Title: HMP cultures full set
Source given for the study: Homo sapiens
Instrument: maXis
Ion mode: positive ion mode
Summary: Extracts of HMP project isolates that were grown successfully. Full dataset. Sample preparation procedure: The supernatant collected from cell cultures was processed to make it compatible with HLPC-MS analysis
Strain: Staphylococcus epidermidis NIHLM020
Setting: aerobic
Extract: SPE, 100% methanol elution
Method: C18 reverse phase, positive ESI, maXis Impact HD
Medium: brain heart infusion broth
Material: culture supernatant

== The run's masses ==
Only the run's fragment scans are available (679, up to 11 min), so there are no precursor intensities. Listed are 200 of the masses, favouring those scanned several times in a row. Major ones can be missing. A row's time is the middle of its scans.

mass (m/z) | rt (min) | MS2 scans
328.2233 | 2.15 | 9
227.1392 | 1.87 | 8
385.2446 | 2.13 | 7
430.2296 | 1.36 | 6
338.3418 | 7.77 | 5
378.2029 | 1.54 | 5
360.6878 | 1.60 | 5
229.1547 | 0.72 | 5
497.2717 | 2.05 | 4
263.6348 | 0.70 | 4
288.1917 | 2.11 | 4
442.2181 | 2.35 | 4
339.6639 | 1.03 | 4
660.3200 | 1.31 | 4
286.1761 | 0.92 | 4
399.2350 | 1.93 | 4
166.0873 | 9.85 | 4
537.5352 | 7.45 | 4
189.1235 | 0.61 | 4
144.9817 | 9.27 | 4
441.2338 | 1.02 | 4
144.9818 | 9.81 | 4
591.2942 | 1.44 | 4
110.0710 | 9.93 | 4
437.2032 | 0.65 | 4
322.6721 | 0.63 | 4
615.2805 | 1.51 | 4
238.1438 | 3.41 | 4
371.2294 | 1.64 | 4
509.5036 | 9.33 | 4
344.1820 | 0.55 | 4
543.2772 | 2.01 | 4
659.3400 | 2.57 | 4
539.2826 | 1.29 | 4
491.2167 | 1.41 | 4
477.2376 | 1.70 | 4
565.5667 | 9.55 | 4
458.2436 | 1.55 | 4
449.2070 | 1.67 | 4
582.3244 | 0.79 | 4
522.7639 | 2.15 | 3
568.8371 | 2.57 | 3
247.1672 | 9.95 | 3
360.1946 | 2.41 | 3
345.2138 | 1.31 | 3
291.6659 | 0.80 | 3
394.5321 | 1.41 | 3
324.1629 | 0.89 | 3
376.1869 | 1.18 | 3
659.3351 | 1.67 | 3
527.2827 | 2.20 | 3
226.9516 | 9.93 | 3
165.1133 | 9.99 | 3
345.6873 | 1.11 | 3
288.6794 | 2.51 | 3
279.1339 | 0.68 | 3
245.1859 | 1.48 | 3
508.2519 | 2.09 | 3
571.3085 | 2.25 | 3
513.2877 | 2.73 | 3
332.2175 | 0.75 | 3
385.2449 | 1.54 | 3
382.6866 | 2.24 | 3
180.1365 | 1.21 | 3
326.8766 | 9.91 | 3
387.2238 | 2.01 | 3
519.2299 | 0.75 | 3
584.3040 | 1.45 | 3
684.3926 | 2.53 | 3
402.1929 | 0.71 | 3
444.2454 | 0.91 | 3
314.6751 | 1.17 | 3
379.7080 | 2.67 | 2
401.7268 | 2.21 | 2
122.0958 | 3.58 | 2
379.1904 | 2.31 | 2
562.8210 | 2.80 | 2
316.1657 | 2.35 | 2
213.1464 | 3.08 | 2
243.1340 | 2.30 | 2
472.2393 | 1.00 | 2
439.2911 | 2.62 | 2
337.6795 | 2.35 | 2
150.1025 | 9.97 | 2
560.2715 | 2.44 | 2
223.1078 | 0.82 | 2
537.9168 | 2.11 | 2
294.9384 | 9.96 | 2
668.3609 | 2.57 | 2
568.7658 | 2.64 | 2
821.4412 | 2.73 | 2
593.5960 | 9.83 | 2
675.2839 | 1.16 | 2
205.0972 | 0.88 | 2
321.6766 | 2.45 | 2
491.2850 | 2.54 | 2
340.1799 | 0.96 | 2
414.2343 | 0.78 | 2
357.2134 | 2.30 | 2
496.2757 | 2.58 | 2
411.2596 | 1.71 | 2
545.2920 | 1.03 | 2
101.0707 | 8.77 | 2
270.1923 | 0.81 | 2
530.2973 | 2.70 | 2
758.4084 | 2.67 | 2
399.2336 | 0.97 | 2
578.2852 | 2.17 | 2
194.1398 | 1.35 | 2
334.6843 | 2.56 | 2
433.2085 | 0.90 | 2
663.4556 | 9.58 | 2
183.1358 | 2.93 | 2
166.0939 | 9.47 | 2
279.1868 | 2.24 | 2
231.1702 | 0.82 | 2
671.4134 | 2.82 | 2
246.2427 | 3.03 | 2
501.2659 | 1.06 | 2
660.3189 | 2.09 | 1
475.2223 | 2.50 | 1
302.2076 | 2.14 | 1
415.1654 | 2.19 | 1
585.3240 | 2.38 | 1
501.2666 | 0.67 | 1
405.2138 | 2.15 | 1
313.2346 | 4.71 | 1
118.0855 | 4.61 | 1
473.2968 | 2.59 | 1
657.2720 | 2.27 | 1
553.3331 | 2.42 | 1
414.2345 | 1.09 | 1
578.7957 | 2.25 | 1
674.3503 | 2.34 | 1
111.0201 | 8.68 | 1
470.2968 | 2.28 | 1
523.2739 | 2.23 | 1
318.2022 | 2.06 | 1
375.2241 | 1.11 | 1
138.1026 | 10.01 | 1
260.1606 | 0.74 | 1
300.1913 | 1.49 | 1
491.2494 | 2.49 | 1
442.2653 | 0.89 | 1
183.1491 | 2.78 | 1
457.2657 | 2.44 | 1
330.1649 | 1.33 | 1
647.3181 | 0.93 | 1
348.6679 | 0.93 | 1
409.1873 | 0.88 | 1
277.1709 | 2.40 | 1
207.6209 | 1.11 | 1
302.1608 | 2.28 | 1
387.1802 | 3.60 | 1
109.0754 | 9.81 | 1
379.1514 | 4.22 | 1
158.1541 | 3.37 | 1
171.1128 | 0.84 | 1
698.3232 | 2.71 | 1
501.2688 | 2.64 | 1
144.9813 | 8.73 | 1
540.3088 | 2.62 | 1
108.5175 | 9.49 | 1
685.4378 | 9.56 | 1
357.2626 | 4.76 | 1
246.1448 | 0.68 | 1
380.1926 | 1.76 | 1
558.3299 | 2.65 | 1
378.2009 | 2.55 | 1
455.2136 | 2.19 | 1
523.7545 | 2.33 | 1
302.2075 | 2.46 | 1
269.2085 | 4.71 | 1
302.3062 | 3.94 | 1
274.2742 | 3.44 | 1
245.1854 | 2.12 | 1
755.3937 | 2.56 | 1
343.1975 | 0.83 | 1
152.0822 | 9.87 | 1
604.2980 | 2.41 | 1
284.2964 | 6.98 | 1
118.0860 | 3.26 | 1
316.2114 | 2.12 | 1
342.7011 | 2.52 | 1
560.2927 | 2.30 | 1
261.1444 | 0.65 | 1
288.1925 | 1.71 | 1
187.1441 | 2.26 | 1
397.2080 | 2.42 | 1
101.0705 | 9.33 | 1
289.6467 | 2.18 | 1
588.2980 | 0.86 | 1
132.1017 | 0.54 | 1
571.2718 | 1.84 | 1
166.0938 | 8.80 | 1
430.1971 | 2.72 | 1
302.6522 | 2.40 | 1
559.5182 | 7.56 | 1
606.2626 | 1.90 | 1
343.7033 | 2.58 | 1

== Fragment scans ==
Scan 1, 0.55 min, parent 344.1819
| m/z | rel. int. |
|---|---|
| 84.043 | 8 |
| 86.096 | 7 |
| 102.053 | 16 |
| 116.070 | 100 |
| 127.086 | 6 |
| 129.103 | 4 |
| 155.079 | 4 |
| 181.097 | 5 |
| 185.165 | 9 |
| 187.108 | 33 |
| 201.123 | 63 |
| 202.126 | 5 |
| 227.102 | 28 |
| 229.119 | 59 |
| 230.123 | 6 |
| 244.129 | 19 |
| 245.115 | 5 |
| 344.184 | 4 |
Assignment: [M+H]+ of C15H25N3O6; a weak lead is Val-Glu-Pro, CC(C)C(N)C(=O)NC(CCC(=O)O)C(=O)N1CCCC1C(=O)O or something close to it. Estimated probability 0.62.
Fragment ions: 84.043 C4H6NO+; 86.096 C5H12N+; 102.053 C4H8NO2+; 116.070 C5H10NO2+; 127.086 C6H11N2O+; 181.097 C9H13N2O2+; 185.165 C10H21N2O+; 187.108 C8H15N2O3+; 201.123 C9H17N2O3+; 227.102 C10H15N2O4+; 229.119 C10H17N2O4+; 244.129 C10H18N3O4+; 344.184 C15H26N3O6+ precursor

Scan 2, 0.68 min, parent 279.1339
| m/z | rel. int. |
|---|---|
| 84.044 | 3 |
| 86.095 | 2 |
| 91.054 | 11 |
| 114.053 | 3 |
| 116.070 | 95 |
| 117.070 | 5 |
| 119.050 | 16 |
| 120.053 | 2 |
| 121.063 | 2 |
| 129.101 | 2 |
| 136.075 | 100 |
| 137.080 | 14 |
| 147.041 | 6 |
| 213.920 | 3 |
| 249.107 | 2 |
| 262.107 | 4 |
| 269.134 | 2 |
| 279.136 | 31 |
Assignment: Level 2: tyrosyl-proline | C14H18N2O4 | [M+H]+ | N1(C(=O)C(N)Cc2ccc(O)cc2)CCCC1C(=O)O.
Fragment ions: 84.044 C4H6NO+; 91.054 C7H7+ benzyl/tropylium; 116.070 C5H10NO2+ (*N1CCCC1C(=O)O); 117.070 C9H9+; 119.050 C8H7O+; 121.063 C8H9O+; 136.075 C8H10NO+ tyrosine immonium; 262.107 C14H16NO4+ (NH3 lost); 279.136 C14H19N2O4+ precursor

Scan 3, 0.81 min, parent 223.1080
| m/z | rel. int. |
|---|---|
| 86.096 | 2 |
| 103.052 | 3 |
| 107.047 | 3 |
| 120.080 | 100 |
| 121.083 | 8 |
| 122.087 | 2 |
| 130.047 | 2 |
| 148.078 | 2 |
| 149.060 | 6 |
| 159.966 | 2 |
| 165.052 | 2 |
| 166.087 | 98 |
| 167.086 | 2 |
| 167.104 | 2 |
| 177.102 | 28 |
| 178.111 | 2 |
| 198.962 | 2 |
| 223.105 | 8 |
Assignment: Level 2: Glycyl-L-phenylalanine | C11H14N2O3 | [M+H]+ | NCC(=O)NC(Cc1ccccc1)C(=O)O.
Fragment ions: 120.080 C8H10N+ phenylalanine immonium; 149.060 C9H9O2+ (*C(Cc1ccccc1)C(=O)O); 166.087 C9H12NO2+ (*NC(Cc1ccccc1)C(=O)O); 177.102 C10H13N2O+ (CH2O2 lost); 223.105 C11H15N2O3+ precursor

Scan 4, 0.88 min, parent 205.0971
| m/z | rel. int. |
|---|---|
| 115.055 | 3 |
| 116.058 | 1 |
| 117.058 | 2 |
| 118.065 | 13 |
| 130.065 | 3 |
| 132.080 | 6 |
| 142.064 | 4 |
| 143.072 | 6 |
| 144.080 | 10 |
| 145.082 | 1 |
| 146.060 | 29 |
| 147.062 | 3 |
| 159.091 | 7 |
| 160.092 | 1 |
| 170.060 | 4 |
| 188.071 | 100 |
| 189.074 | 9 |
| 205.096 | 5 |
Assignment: [M+H]+, C11H12N2O2, NC(Cc1c[nH]c2ccccc12)C(=O)O, Tryptophan [level 2] Ambiguous: O=C(O)CNCc1c[nH]c2ccccc12 fits too.
Fragment ions: 115.055 C9H7+ (C2H6N2O2 lost); 118.065 C8H8N+ (C3H5NO2 lost); 130.065 C9H8N+ (C2H5NO2 lost); 132.080 C9H10N+ (C2H3NO2 lost); 142.064 C10H8N+ (CH5NO2 lost); 144.080 C10H10N+ (CH3NO2 lost); 146.060 C9H8NO+ (C2H5NO lost); 159.091 C10H11N2+ (CH2O2 lost); 170.060 C11H8NO+ (H2O + NH3 lost); 188.071 C11H10NO2+ (NH3 lost); 205.096 C11H13N2O2+ precursor

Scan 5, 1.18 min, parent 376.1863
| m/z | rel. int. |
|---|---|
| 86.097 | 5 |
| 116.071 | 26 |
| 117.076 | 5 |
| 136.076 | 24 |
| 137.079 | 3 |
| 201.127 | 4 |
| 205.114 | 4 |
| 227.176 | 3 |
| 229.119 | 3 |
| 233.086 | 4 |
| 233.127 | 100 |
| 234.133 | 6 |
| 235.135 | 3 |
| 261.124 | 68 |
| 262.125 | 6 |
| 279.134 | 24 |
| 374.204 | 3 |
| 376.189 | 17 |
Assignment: [M+H]+ of C19H25N3O5; probably Pro-Tyr-Pro, O=C(NC(Cc1ccc(O)cc1)C(=O)N1CCCC1C(=O)O)C1CCCN1 or a near isomer. Estimated probability 0.72.
Fragment ions: 86.097 C5H12N+; 116.071 C5H10NO2+; 136.076 C8H10NO+; 201.127 C14H17O+; 233.127 C13H17N2O2+; 261.124 C14H17N2O3+; 279.134 C14H19N2O4+ (C5H7NO lost); 376.189 C19H26N3O5+ precursor

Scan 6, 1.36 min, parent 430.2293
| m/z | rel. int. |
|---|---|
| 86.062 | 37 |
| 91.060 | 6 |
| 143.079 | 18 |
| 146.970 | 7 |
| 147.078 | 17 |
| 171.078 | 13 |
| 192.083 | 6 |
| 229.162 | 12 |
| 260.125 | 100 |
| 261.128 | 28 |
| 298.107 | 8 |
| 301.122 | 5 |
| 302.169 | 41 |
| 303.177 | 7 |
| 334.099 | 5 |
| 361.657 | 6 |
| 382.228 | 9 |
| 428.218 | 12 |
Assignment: C18H32N5O7+; most likely C18H31N5O7 as [M+H]+. No structure assigned. Estimated probability 0.91.
Fragment ions: 147.078 C8H9N3+•; 171.078 C10H9N3+•; 302.169 C13H24N3O5+

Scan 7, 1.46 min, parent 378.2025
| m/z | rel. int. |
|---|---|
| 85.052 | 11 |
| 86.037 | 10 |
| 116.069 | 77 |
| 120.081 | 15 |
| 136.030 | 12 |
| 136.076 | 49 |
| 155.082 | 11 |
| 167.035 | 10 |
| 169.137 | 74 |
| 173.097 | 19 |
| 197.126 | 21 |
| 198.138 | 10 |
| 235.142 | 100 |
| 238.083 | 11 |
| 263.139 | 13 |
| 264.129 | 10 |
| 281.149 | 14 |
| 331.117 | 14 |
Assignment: C19H28N3O5+; most likely C19H27N3O5 as [M+H]+. No structure assigned. Estimated probability 0.83. Likely class: Carboxylic acids and derivatives.
Ranked candidates for C19H27N3O5 [M+H]+: 0.20 Val-Tyr-Pro, CC(C)C(N)C(=O)NC(Cc1ccc(O)cc1)C(=O)N1CCCC1C(=O)O; 0.20 Tyr-Val-Pro, CC(C)C(NC(=O)C(N)Cc1ccc(O)cc1)C(=O)N1CCCC1C(=O)O; 0.60 none of these
Fragment ions: 116.069 C5H10NO2+; 120.081 C8H10N+; 136.076 C8H10NO+; 235.142 C13H19N2O2+; 263.139 C14H19N2O3+; 281.149 C14H21N2O4+ (C5H7NO lost)

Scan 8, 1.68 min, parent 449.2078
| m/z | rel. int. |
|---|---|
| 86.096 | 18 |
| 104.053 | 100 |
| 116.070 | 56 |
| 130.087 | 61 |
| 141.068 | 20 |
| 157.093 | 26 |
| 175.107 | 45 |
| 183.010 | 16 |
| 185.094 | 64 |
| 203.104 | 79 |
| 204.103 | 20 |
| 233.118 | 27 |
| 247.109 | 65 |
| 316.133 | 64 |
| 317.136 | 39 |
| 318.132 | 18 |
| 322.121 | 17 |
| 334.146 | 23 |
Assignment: [M+H]+ of C18H32N4O7S; probably CSCCC(NC(=O)C(NC(=O)C(N)C(C)O)C(C)O)C(=O)N1CCCC1C(=O)O or a near isomer. Estimated probability 0.74. Likely class: Carboxylic acids and derivatives.
Fragment ions: 86.096 C5H12N+; 104.053 C4H10NS+; 116.070 C5H10NO2+; 130.087 C6H12NO2+; 175.107 C7H15N2O3+; 183.010 C8H7O3S+; 185.094 C11H11N3+•; 203.104 C11H13N3O+•; 204.103 C12H14NO2+; 233.118 C14H17O3+; 247.109 C10H19N2O3S+; 322.121 C15H20N3O3S+

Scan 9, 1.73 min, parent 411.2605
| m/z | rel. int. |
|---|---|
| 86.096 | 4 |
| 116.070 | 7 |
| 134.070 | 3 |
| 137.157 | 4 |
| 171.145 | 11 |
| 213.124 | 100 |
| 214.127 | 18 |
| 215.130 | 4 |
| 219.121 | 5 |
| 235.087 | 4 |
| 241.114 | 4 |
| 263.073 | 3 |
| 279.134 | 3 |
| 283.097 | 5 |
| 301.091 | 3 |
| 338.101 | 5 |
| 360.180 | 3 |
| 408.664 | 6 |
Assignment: [M+H]+ of C20H34N4O5; probably CC(C)C(N)C(=O)NC(C(=O)N1CCCC1C(=O)N1CCCC1C(=O)O)C(C)C or a near isomer. Estimated probability 0.74. Likely class: Polypeptides.
Fragment ions: 116.070 C5H10NO2+; 213.124 C10H17N2O3+

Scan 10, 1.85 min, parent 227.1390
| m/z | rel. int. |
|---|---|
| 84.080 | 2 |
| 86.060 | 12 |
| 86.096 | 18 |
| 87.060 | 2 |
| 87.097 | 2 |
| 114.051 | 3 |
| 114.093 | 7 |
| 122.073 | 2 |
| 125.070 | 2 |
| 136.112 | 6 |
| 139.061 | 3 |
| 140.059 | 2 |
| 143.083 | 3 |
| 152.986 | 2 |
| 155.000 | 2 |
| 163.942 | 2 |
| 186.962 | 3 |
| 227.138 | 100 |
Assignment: C11H19N2O3+; most likely C11H18N2O3 as [M+H]+. No structure assigned. A better scan would help confirm this. Estimated probability 0.93.
Ranked candidates for C11H18N2O3 [M+H]+: 0.07 CCC(C)C1NC(=O)C2CC(O)CN2C1=O; 0.06 cyclo(L-Leu-L-4-Hyp), CC(C)CC1NC(=O)C2CC(O)CN2C1=O; 0.87 none of these
Fragment ions: 84.080 C5H10N+; 86.060 C4H8NO+; 86.096 C5H12N+; 125.070 C6H9N2O+; 136.112 C9H14N+ (C2H5NO3 lost); 139.061 C7H9NO2+•; 227.138 C11H19N2O3+ precursor

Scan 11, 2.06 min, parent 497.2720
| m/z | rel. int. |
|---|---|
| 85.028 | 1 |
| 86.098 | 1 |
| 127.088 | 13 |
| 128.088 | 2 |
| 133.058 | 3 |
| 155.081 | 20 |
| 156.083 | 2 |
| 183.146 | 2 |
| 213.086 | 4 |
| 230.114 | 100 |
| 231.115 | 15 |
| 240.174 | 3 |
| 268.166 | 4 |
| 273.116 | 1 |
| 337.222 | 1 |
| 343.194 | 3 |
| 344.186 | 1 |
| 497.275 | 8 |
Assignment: [M+H]+ of C22H36N6O7; a weak lead is CCC(C)C(NC(=O)C1CCCN1C(=O)CN)C(=O)N1CCCC1C(=O)NC(CC(N)=O)C(=O)O or something close to it. Estimated probability 0.52.
Fragment ions: 155.081 C7H11N2O2+; 213.086 C9H13N2O4+; 230.114 C9H16N3O4+; 268.166 C13H22N3O3+; 497.275 C22H37N6O7+ precursor

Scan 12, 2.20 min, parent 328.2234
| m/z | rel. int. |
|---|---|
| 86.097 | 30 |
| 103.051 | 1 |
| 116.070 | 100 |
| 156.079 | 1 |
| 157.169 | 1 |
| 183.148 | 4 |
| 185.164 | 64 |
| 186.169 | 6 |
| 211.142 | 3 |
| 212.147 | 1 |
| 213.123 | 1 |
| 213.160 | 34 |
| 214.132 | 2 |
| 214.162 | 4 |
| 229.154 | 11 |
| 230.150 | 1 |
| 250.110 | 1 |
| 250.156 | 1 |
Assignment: C16H30N3O4+; most likely C16H29N3O4 as [M+H]+. No structure assigned. Estimated probability 0.99. Likely class: Carboxylic acids and derivatives.
Ranked candidates for C16H29N3O4 [M+H]+: 0.29 Val-Leu-Pro, CC(C)CC(NC(=O)C(N)C(C)C)C(=O)N1CCCC1C(=O)O; 0.14 Val-Ile-Pro, CCC(C)C(NC(=O)C(N)C(C)C)C(=O)N1CCCC1C(=O)O; 0.06 Ile-Val-Pro, CCC(C)C(N)C(=O)NC(C(=O)N1CCCC1C(=O)O)C(C)C; 0.05 Leu-Val-Pro, CC(C)CC(N)C(=O)NC(C(=O)N1CCCC1C(=O)O)C(C)C; 0.46 none of these
Fragment ions: 86.097 C5H12N+; 116.070 C5H10NO2+; 183.148 C10H19N2O+; 185.164 C10H21N2O+; 213.160 C11H21N2O2+; 229.154 C11H21N2O3+ (C5H9NO lost)

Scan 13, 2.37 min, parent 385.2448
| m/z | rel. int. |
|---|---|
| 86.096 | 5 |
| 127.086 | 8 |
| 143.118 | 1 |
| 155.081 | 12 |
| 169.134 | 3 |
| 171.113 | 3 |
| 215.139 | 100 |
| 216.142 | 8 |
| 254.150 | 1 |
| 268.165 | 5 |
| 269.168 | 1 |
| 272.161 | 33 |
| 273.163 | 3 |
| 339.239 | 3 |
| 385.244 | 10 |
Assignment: C18H33N4O5+; most likely C18H32N4O5 as [M+H]+. No structure assigned. Estimated probability 0.99.
Ranked candidates for C18H32N4O5 [M+H]+: 0.11 CCC(C)C(N)C(=O)NCC(=O)N1CCCC1C(=O)NC(C(=O)O)C(C)C (in silico); 0.11 CC(C)CC(N)C(=O)NCC(=O)N1CCCC1C(=O)NC(C(=O)O)C(C)C (in silico); 0.78 none of these
Fragment ions: 86.096 C5H12N+; 127.086 C6H11N2O+; 155.081 C7H11N2O2+; 215.139 C10H19N2O3+; 268.165 C13H22N3O3+; 272.161 C12H22N3O4+; 385.244 C18H33N4O5+ precursor

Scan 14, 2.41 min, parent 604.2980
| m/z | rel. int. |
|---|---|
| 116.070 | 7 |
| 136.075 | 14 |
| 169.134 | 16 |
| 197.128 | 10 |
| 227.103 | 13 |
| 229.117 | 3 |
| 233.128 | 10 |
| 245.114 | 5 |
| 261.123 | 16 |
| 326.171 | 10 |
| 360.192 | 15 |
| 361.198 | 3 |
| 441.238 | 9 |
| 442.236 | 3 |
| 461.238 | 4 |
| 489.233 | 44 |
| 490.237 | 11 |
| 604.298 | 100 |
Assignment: [M+H]+ of C29H41N5O9; probably beta-casochemotide-1, CC(C)C(NC(=O)C1CCCN1C(=O)C(N)Cc1ccc(O)cc1)C(=O)NC(CCC(=O)O)C(=O)N1CCCC1C(=O)O or a near isomer. Estimated probability 0.77. Likely class: Polypeptides.
Fragment ions: 116.070 C5H10NO2+; 136.075 C8H10NO+; 169.134 C9H17N2O+; 197.128 C10H17N2O2+; 227.103 C10H15N2O4+; 229.117 C10H17N2O4+; 233.128 C13H17N2O2+; 245.114 C10H17N2O5+; 261.123 C14H17N2O3+; 326.171 C15H24N3O5+; 441.238 C25H33N2O5+; 461.238 C23H33N4O6+; 489.233 C24H33N4O7+; 604.298 C29H42N5O9+ precursor

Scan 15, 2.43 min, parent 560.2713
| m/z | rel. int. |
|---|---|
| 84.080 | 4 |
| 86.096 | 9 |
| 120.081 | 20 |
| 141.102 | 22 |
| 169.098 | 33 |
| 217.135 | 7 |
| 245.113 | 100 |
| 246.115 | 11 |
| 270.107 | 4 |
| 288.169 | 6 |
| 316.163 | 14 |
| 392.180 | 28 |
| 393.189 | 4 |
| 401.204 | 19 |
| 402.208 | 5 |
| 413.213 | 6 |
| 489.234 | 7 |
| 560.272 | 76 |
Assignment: [M+H]+ of C27H37N5O8; probably CC(N)C(=O)N1CCCC1C(=O)NC(Cc1ccccc1)C(=O)N1CCCC1C(=O)NC(CCC(=O)O)C(=O)O or a near isomer. Estimated probability 0.75.
Fragment ions: 84.080 C5H10N+; 86.096 C5H12N+; 120.081 C8H10N+; 141.102 C7H13N2O+; 169.098 C8H13N2O2+; 245.113 C10H17N2O5+; 270.107 C11H16N3O5+; 288.169 C16H22N3O2+; 316.163 C17H22N3O3+; 392.180 C19H26N3O6+; 413.213 C21H33O8+; 489.234 C24H33N4O7+ (C3H5NO lost); 560.272 C27H38N5O8+ precursor

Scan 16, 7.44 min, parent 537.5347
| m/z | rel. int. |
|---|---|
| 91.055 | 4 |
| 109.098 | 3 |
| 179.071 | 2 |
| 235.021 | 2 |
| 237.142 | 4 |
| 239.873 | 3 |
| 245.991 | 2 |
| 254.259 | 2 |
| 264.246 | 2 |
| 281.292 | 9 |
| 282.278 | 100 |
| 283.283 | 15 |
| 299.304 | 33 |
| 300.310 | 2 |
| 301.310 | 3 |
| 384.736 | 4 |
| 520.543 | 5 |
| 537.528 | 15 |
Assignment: [M+H]+ of C34H68N2O2; a weak lead is N-[2-(hexadecanoylamino)ethyl]hexadecanamide, CCCCCCCCCCCCCCCC(=O)NCCNC(=O)CCCCCCCCCCCCCCC or something close to it. Estimated probability 0.66. Likely class: Fatty Acyls.
Fragment ions: 91.055 C7H7+; 281.292 C18H37N2+; 282.278 C18H36NO+; 299.304 C18H39N2O+; 537.528 C34H69N2O2+ precursor

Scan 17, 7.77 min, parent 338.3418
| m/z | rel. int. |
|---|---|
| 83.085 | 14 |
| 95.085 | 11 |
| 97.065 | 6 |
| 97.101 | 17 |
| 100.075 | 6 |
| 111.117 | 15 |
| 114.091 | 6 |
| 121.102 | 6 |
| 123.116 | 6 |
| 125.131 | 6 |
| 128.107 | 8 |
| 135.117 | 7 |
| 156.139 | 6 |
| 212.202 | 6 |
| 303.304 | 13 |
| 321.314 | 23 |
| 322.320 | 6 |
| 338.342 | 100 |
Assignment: C22H44NO+; most likely C22H43NO as [M+H]+. No structure assigned. Estimated probability 0.97. Likely class: Fatty Acyls.
Fragment ions: 83.085 C6H11+; 95.085 C7H11+; 97.065 C6H9O+; 97.101 C7H13+; 100.075 C5H10NO+; 111.117 C8H15+; 114.091 C6H12NO+; 121.102 C9H13+; 123.116 C9H15+; 125.131 C9H17+; 128.107 C7H14NO+; 135.117 C10H15+; 212.202 C13H26NO+; 303.304 C22H39+ (H2O + NH3 lost); 321.314 C22H41O+ (NH3 lost); 338.342 C22H44NO+ precursor

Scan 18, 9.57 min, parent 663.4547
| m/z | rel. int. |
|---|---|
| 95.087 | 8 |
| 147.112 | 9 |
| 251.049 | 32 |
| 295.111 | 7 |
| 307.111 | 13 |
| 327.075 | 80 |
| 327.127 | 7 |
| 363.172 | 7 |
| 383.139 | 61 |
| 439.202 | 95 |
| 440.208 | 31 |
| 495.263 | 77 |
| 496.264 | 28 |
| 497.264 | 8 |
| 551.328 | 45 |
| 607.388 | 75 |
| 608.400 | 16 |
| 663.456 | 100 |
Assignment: C42H63O4P, [M+H]+: Tris(2,4-di-tert-butylphenyl)phosphate or an isomer (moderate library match). CC(C)(C)c1ccc(OP(=O)(Oc2ccc(C(C)(C)C)cc2C(C)(C)C)Oc2ccc(C(C)(C)C)cc2C(C)(C)C)c(C(C)(C)C)c1.
Fragment ions: 327.075 C18H16O4P+; 383.139 C22H24O4P+; 439.202 C26H32O4P+; 495.263 C30H40O4P+; 551.328 C34H48O4P+; 607.388 C38H56O4P+ (C4H8 lost); 608.400 C38H57O4P+•; 663.456 C42H64O4P+ precursor

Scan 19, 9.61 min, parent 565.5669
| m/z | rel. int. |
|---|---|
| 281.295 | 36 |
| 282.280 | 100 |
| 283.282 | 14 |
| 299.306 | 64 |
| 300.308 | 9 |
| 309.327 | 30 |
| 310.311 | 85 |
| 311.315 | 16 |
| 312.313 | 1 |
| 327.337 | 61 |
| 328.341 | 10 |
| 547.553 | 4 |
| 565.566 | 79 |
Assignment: [M+H]+ of C36H72N2O2; probably N-[2-(hexadecanoylamino)ethyl]octadecanamide, CCCCCCCCCCCCCCCCCC(=O)NCCNC(=O)CCCCCCCCCCCCCCC or a near isomer. Estimated probability 0.73.
Fragment ions: 281.295 C18H37N2+; 282.280 C18H36NO+; 299.306 C18H39N2O+; 309.327 C20H41N2+; 310.311 C20H40NO+; 327.337 C20H43N2O+; 565.566 C36H73N2O2+ precursor

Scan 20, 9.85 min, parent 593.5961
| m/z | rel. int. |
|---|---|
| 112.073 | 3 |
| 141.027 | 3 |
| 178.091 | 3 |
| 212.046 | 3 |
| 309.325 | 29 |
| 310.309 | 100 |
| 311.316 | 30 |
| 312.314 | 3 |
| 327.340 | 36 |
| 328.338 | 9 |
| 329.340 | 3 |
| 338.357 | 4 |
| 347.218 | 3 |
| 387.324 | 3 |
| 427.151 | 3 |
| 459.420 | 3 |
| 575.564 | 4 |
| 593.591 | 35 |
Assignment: [M+H]+ of C38H76N2O2; a weak lead is CCCCCCCCCCCCCCCCCC(=O)NCCNC(=O)CCCCCCCCCCCCCCCCC or something close to it. A better scan would help confirm this. Estimated probability 0.61.
Fragment ions: 309.325 C20H41N2+; 310.309 C20H40NO+; 593.591 C38H77N2O2+ precursor

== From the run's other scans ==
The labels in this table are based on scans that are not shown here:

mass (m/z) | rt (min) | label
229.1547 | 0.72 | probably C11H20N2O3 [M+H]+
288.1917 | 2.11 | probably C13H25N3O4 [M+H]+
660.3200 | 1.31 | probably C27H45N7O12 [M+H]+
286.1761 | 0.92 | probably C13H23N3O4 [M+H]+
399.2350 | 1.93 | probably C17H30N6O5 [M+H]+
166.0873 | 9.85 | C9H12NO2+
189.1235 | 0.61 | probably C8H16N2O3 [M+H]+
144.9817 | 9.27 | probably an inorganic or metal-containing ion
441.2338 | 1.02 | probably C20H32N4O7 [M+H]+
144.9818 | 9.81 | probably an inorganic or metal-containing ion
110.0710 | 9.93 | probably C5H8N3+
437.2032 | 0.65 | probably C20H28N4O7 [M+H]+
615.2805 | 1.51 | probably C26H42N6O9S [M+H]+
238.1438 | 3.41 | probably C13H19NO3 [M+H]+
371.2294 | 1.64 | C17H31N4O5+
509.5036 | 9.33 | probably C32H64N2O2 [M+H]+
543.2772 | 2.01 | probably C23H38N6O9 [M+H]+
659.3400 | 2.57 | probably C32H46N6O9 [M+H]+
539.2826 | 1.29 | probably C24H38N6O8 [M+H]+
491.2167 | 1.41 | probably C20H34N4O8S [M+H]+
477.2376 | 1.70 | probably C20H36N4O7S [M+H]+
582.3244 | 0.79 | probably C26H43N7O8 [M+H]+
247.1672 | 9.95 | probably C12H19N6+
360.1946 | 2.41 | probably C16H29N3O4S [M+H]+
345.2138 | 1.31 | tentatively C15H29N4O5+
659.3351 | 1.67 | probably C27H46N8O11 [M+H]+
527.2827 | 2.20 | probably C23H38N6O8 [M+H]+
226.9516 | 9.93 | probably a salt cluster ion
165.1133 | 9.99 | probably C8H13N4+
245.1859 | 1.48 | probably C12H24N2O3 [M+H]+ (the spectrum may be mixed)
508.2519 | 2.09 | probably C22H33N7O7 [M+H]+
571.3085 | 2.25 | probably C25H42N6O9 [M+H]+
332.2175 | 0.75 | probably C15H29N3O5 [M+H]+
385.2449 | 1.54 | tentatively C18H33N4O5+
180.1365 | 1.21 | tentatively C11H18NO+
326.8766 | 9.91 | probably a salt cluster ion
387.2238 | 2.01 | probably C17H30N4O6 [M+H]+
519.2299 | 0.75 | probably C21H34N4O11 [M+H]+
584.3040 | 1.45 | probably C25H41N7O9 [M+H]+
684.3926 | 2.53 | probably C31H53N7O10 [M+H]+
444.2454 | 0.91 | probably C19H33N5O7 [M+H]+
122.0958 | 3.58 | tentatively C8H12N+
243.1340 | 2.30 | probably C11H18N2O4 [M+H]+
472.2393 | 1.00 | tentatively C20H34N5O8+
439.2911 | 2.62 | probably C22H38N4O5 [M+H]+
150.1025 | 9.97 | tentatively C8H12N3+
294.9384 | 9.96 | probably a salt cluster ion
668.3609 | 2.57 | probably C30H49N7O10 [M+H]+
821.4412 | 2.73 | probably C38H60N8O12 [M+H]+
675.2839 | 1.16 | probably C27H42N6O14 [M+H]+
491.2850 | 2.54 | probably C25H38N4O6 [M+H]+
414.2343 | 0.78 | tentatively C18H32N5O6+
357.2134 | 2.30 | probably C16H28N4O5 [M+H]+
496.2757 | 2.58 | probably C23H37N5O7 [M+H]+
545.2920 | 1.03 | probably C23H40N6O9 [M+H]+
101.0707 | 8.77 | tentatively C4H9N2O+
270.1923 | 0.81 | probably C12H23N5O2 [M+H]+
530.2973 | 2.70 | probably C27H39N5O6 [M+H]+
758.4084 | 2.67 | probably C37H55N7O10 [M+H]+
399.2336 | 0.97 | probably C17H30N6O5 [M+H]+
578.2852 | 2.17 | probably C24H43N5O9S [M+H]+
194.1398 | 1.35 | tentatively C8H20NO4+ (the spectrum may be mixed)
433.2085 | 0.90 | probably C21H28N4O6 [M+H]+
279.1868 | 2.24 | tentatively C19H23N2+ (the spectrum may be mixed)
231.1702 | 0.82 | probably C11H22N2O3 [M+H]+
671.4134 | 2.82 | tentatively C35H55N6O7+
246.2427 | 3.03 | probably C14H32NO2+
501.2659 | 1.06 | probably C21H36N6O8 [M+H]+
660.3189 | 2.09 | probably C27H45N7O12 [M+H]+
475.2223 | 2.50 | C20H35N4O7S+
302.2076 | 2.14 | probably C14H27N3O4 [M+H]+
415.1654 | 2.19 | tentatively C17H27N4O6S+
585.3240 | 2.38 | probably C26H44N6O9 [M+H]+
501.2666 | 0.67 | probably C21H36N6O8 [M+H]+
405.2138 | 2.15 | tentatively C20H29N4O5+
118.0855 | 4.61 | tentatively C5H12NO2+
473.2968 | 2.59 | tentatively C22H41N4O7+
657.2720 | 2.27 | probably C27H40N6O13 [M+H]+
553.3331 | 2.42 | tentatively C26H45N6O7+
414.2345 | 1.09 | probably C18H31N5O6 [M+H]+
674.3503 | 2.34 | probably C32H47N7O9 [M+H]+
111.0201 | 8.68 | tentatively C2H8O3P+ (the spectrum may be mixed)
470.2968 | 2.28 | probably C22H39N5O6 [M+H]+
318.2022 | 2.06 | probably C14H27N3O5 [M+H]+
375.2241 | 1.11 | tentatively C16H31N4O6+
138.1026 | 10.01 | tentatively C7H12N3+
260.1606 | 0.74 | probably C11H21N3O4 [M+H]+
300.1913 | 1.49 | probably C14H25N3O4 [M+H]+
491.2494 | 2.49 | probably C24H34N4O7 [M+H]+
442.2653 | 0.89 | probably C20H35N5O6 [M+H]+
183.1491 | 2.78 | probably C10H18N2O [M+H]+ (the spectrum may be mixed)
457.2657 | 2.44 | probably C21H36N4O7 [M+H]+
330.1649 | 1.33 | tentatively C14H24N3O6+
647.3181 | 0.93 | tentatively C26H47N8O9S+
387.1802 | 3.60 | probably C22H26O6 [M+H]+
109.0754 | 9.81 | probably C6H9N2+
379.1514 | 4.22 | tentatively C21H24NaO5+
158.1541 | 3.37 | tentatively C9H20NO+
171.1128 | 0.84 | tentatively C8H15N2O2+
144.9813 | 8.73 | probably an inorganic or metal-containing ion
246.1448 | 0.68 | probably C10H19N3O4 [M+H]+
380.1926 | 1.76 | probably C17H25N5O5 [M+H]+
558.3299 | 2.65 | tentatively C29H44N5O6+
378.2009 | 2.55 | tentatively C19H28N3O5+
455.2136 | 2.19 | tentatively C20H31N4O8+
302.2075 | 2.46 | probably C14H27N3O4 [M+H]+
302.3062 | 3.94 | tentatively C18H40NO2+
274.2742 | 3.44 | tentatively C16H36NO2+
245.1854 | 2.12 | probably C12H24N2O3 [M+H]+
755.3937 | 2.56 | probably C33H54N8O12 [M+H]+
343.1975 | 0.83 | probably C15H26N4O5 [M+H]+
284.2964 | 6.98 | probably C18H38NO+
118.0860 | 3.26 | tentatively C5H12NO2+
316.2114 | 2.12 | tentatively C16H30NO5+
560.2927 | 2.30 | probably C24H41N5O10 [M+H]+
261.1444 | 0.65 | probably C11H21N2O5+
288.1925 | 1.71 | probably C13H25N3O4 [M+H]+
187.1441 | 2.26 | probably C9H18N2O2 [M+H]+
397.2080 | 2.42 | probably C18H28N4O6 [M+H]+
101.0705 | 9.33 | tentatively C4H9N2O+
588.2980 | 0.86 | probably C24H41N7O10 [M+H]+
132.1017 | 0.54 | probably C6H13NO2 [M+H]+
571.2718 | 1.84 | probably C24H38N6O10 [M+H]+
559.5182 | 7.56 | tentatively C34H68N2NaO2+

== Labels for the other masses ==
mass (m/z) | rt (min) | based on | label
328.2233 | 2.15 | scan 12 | probably C16H29N3O4 [M+H]+
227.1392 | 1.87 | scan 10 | probably C11H18N2O3 [M+H]+
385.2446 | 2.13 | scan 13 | probably C18H32N4O5 [M+H]+
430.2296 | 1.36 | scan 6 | probably C18H31N5O7 [M+H]+
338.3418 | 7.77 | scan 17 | probably C22H43NO [M+H]+
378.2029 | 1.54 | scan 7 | probably C19H27N3O5 [M+H]+
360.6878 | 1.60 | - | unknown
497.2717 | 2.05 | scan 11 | tentatively CCC(C)C(NC(=O)C1CCCN1C(=O)CN)C(=O)N1CCCC1C(=O)NC(CC(N)=O)C(=O)O or an isomer, C22H36N6O7 [M+H]+
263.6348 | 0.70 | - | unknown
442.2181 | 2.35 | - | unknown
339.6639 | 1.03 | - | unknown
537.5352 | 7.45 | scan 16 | tentatively N-[2-(hexadecanoylamino)ethyl]hexadecanamide or an isomer, C34H68N2O2 [M+H]+, usually a lab contaminant
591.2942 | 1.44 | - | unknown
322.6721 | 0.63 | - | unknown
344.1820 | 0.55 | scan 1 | tentatively Val-Glu-Pro or an isomer, C15H25N3O6 [M+H]+
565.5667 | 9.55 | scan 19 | likely N-[2-(hexadecanoylamino)ethyl]octadecanamide or an isomer, C36H72N2O2 [M+H]+, usually a lab contaminant
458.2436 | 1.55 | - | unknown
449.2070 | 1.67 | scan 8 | likely CSCCC(NC(=O)C(NC(=O)C(N)C(C)O)C(C)O)C(=O)N1CCCC1C(=O)O or an isomer, C18H32N4O7S [M+H]+
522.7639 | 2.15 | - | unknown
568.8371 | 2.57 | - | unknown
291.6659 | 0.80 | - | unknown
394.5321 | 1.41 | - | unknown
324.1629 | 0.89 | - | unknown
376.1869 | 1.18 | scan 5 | likely Pro-Tyr-Pro or an isomer, C19H25N3O5 [M+H]+
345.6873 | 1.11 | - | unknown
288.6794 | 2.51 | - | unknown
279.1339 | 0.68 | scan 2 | putatively tyrosyl-proline, C14H18N2O4 [M+H]+
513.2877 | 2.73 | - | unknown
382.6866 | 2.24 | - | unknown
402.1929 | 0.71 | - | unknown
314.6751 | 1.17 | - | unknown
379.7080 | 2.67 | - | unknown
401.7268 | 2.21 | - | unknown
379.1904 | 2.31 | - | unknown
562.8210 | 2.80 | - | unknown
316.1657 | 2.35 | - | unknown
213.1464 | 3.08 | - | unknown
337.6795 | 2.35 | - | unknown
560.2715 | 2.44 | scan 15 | likely CC(N)C(=O)N1CCCC1C(=O)NC(Cc1ccccc1)C(=O)N1CCCC1C(=O)NC(CCC(=O)O)C(=O)O or an isomer, C27H37N5O8 [M+H]+
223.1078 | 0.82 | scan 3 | putatively Glycyl-L-phenylalanine, C11H14N2O3 [M+H]+
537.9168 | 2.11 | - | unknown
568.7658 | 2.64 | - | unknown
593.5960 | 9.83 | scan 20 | tentatively CCCCCCCCCCCCCCCCCC(=O)NCCNC(=O)CCCCCCCCCCCCCCCCC or an isomer, C38H76N2O2 [M+H]+, usually a lab contaminant
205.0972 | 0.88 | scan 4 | putatively Tryptophan or an isomer, C11H12N2O2 [M+H]+
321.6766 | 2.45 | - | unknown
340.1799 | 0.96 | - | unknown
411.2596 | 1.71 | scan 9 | likely CC(C)C(N)C(=O)NC(C(=O)N1CCCC1C(=O)N1CCCC1C(=O)O)C(C)C or an isomer, C20H34N4O5 [M+H]+
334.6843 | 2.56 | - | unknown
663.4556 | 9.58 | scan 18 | tentatively Tris(2,4-di-tert-butylphenyl)phosphate or an isomer, C42H63O4P [M+H]+, usually a lab contaminant
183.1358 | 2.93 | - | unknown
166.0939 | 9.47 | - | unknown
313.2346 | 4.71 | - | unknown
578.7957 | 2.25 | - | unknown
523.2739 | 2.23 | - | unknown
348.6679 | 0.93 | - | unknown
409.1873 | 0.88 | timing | probably [2M+H]+ of the molecule that gives 205.0972 (putatively Tryptophan or an isomer)
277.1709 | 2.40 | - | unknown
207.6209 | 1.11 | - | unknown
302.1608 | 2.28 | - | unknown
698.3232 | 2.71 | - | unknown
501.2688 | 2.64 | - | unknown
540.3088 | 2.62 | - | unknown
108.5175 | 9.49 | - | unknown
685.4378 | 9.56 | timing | probably [M+Na]+ of the molecule that gives 663.4556 (tentatively Tris(2,4-di-tert-butylphenyl)phosphate or an isomer), usually a lab contaminant
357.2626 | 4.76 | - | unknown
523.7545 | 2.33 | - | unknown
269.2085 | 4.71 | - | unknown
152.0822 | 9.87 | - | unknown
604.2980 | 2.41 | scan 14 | likely beta-casochemotide-1 or an isomer, C29H41N5O9 [M+H]+
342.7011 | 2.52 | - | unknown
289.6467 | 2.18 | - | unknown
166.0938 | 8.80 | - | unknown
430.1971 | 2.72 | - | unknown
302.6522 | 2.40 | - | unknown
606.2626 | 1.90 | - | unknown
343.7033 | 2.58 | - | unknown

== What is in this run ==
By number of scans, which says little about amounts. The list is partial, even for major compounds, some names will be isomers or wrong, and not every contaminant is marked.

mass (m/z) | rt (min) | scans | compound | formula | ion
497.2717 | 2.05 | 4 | tentatively CCC(C)C(NC(=O)C1CCCN1C(=O)CN)C(=O)N1CCCC1C(=O)NC(CC(N)=O)C(=O)O or an isomer | C22H36N6O7 | [M+H]+
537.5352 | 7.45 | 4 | tentatively N-[2-(hexadecanoylamino)ethyl]hexadecanamide or an isomer, usually a lab contaminant | C34H68N2O2 | [M+H]+
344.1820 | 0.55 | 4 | tentatively Val-Glu-Pro or an isomer | C15H25N3O6 | [M+H]+
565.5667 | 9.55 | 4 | likely N-[2-(hexadecanoylamino)ethyl]octadecanamide or an isomer, usually a lab contaminant | C36H72N2O2 | [M+H]+
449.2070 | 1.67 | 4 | likely CSCCC(NC(=O)C(NC(=O)C(N)C(C)O)C(C)O)C(=O)N1CCCC1C(=O)O or an isomer | C18H32N4O7S | [M+H]+
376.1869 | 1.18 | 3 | likely Pro-Tyr-Pro or an isomer | C19H25N3O5 | [M+H]+
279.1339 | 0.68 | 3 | putatively tyrosyl-proline | C14H18N2O4 | [M+H]+
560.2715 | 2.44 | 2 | likely CC(N)C(=O)N1CCCC1C(=O)NC(Cc1ccccc1)C(=O)N1CCCC1C(=O)NC(CCC(=O)O)C(=O)O or an isomer | C27H37N5O8 | [M+H]+
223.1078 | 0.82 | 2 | putatively Glycyl-L-phenylalanine | C11H14N2O3 | [M+H]+
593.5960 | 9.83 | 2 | tentatively CCCCCCCCCCCCCCCCCC(=O)NCCNC(=O)CCCCCCCCCCCCCCCCC or an isomer, usually a lab contaminant | C38H76N2O2 | [M+H]+
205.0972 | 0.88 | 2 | putatively Tryptophan or an isomer | C11H12N2O2 | [M+H]+
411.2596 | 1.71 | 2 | likely CC(C)C(N)C(=O)NC(C(=O)N1CCCC1C(=O)N1CCCC1C(=O)O)C(C)C or an isomer | C20H34N4O5 | [M+H]+
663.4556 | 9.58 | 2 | tentatively Tris(2,4-di-tert-butylphenyl)phosphate or an isomer, usually a lab contaminant | C42H63O4P | [M+H]+
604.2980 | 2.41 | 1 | likely beta-casochemotide-1 or an isomer | C29H41N5O9 | [M+H]+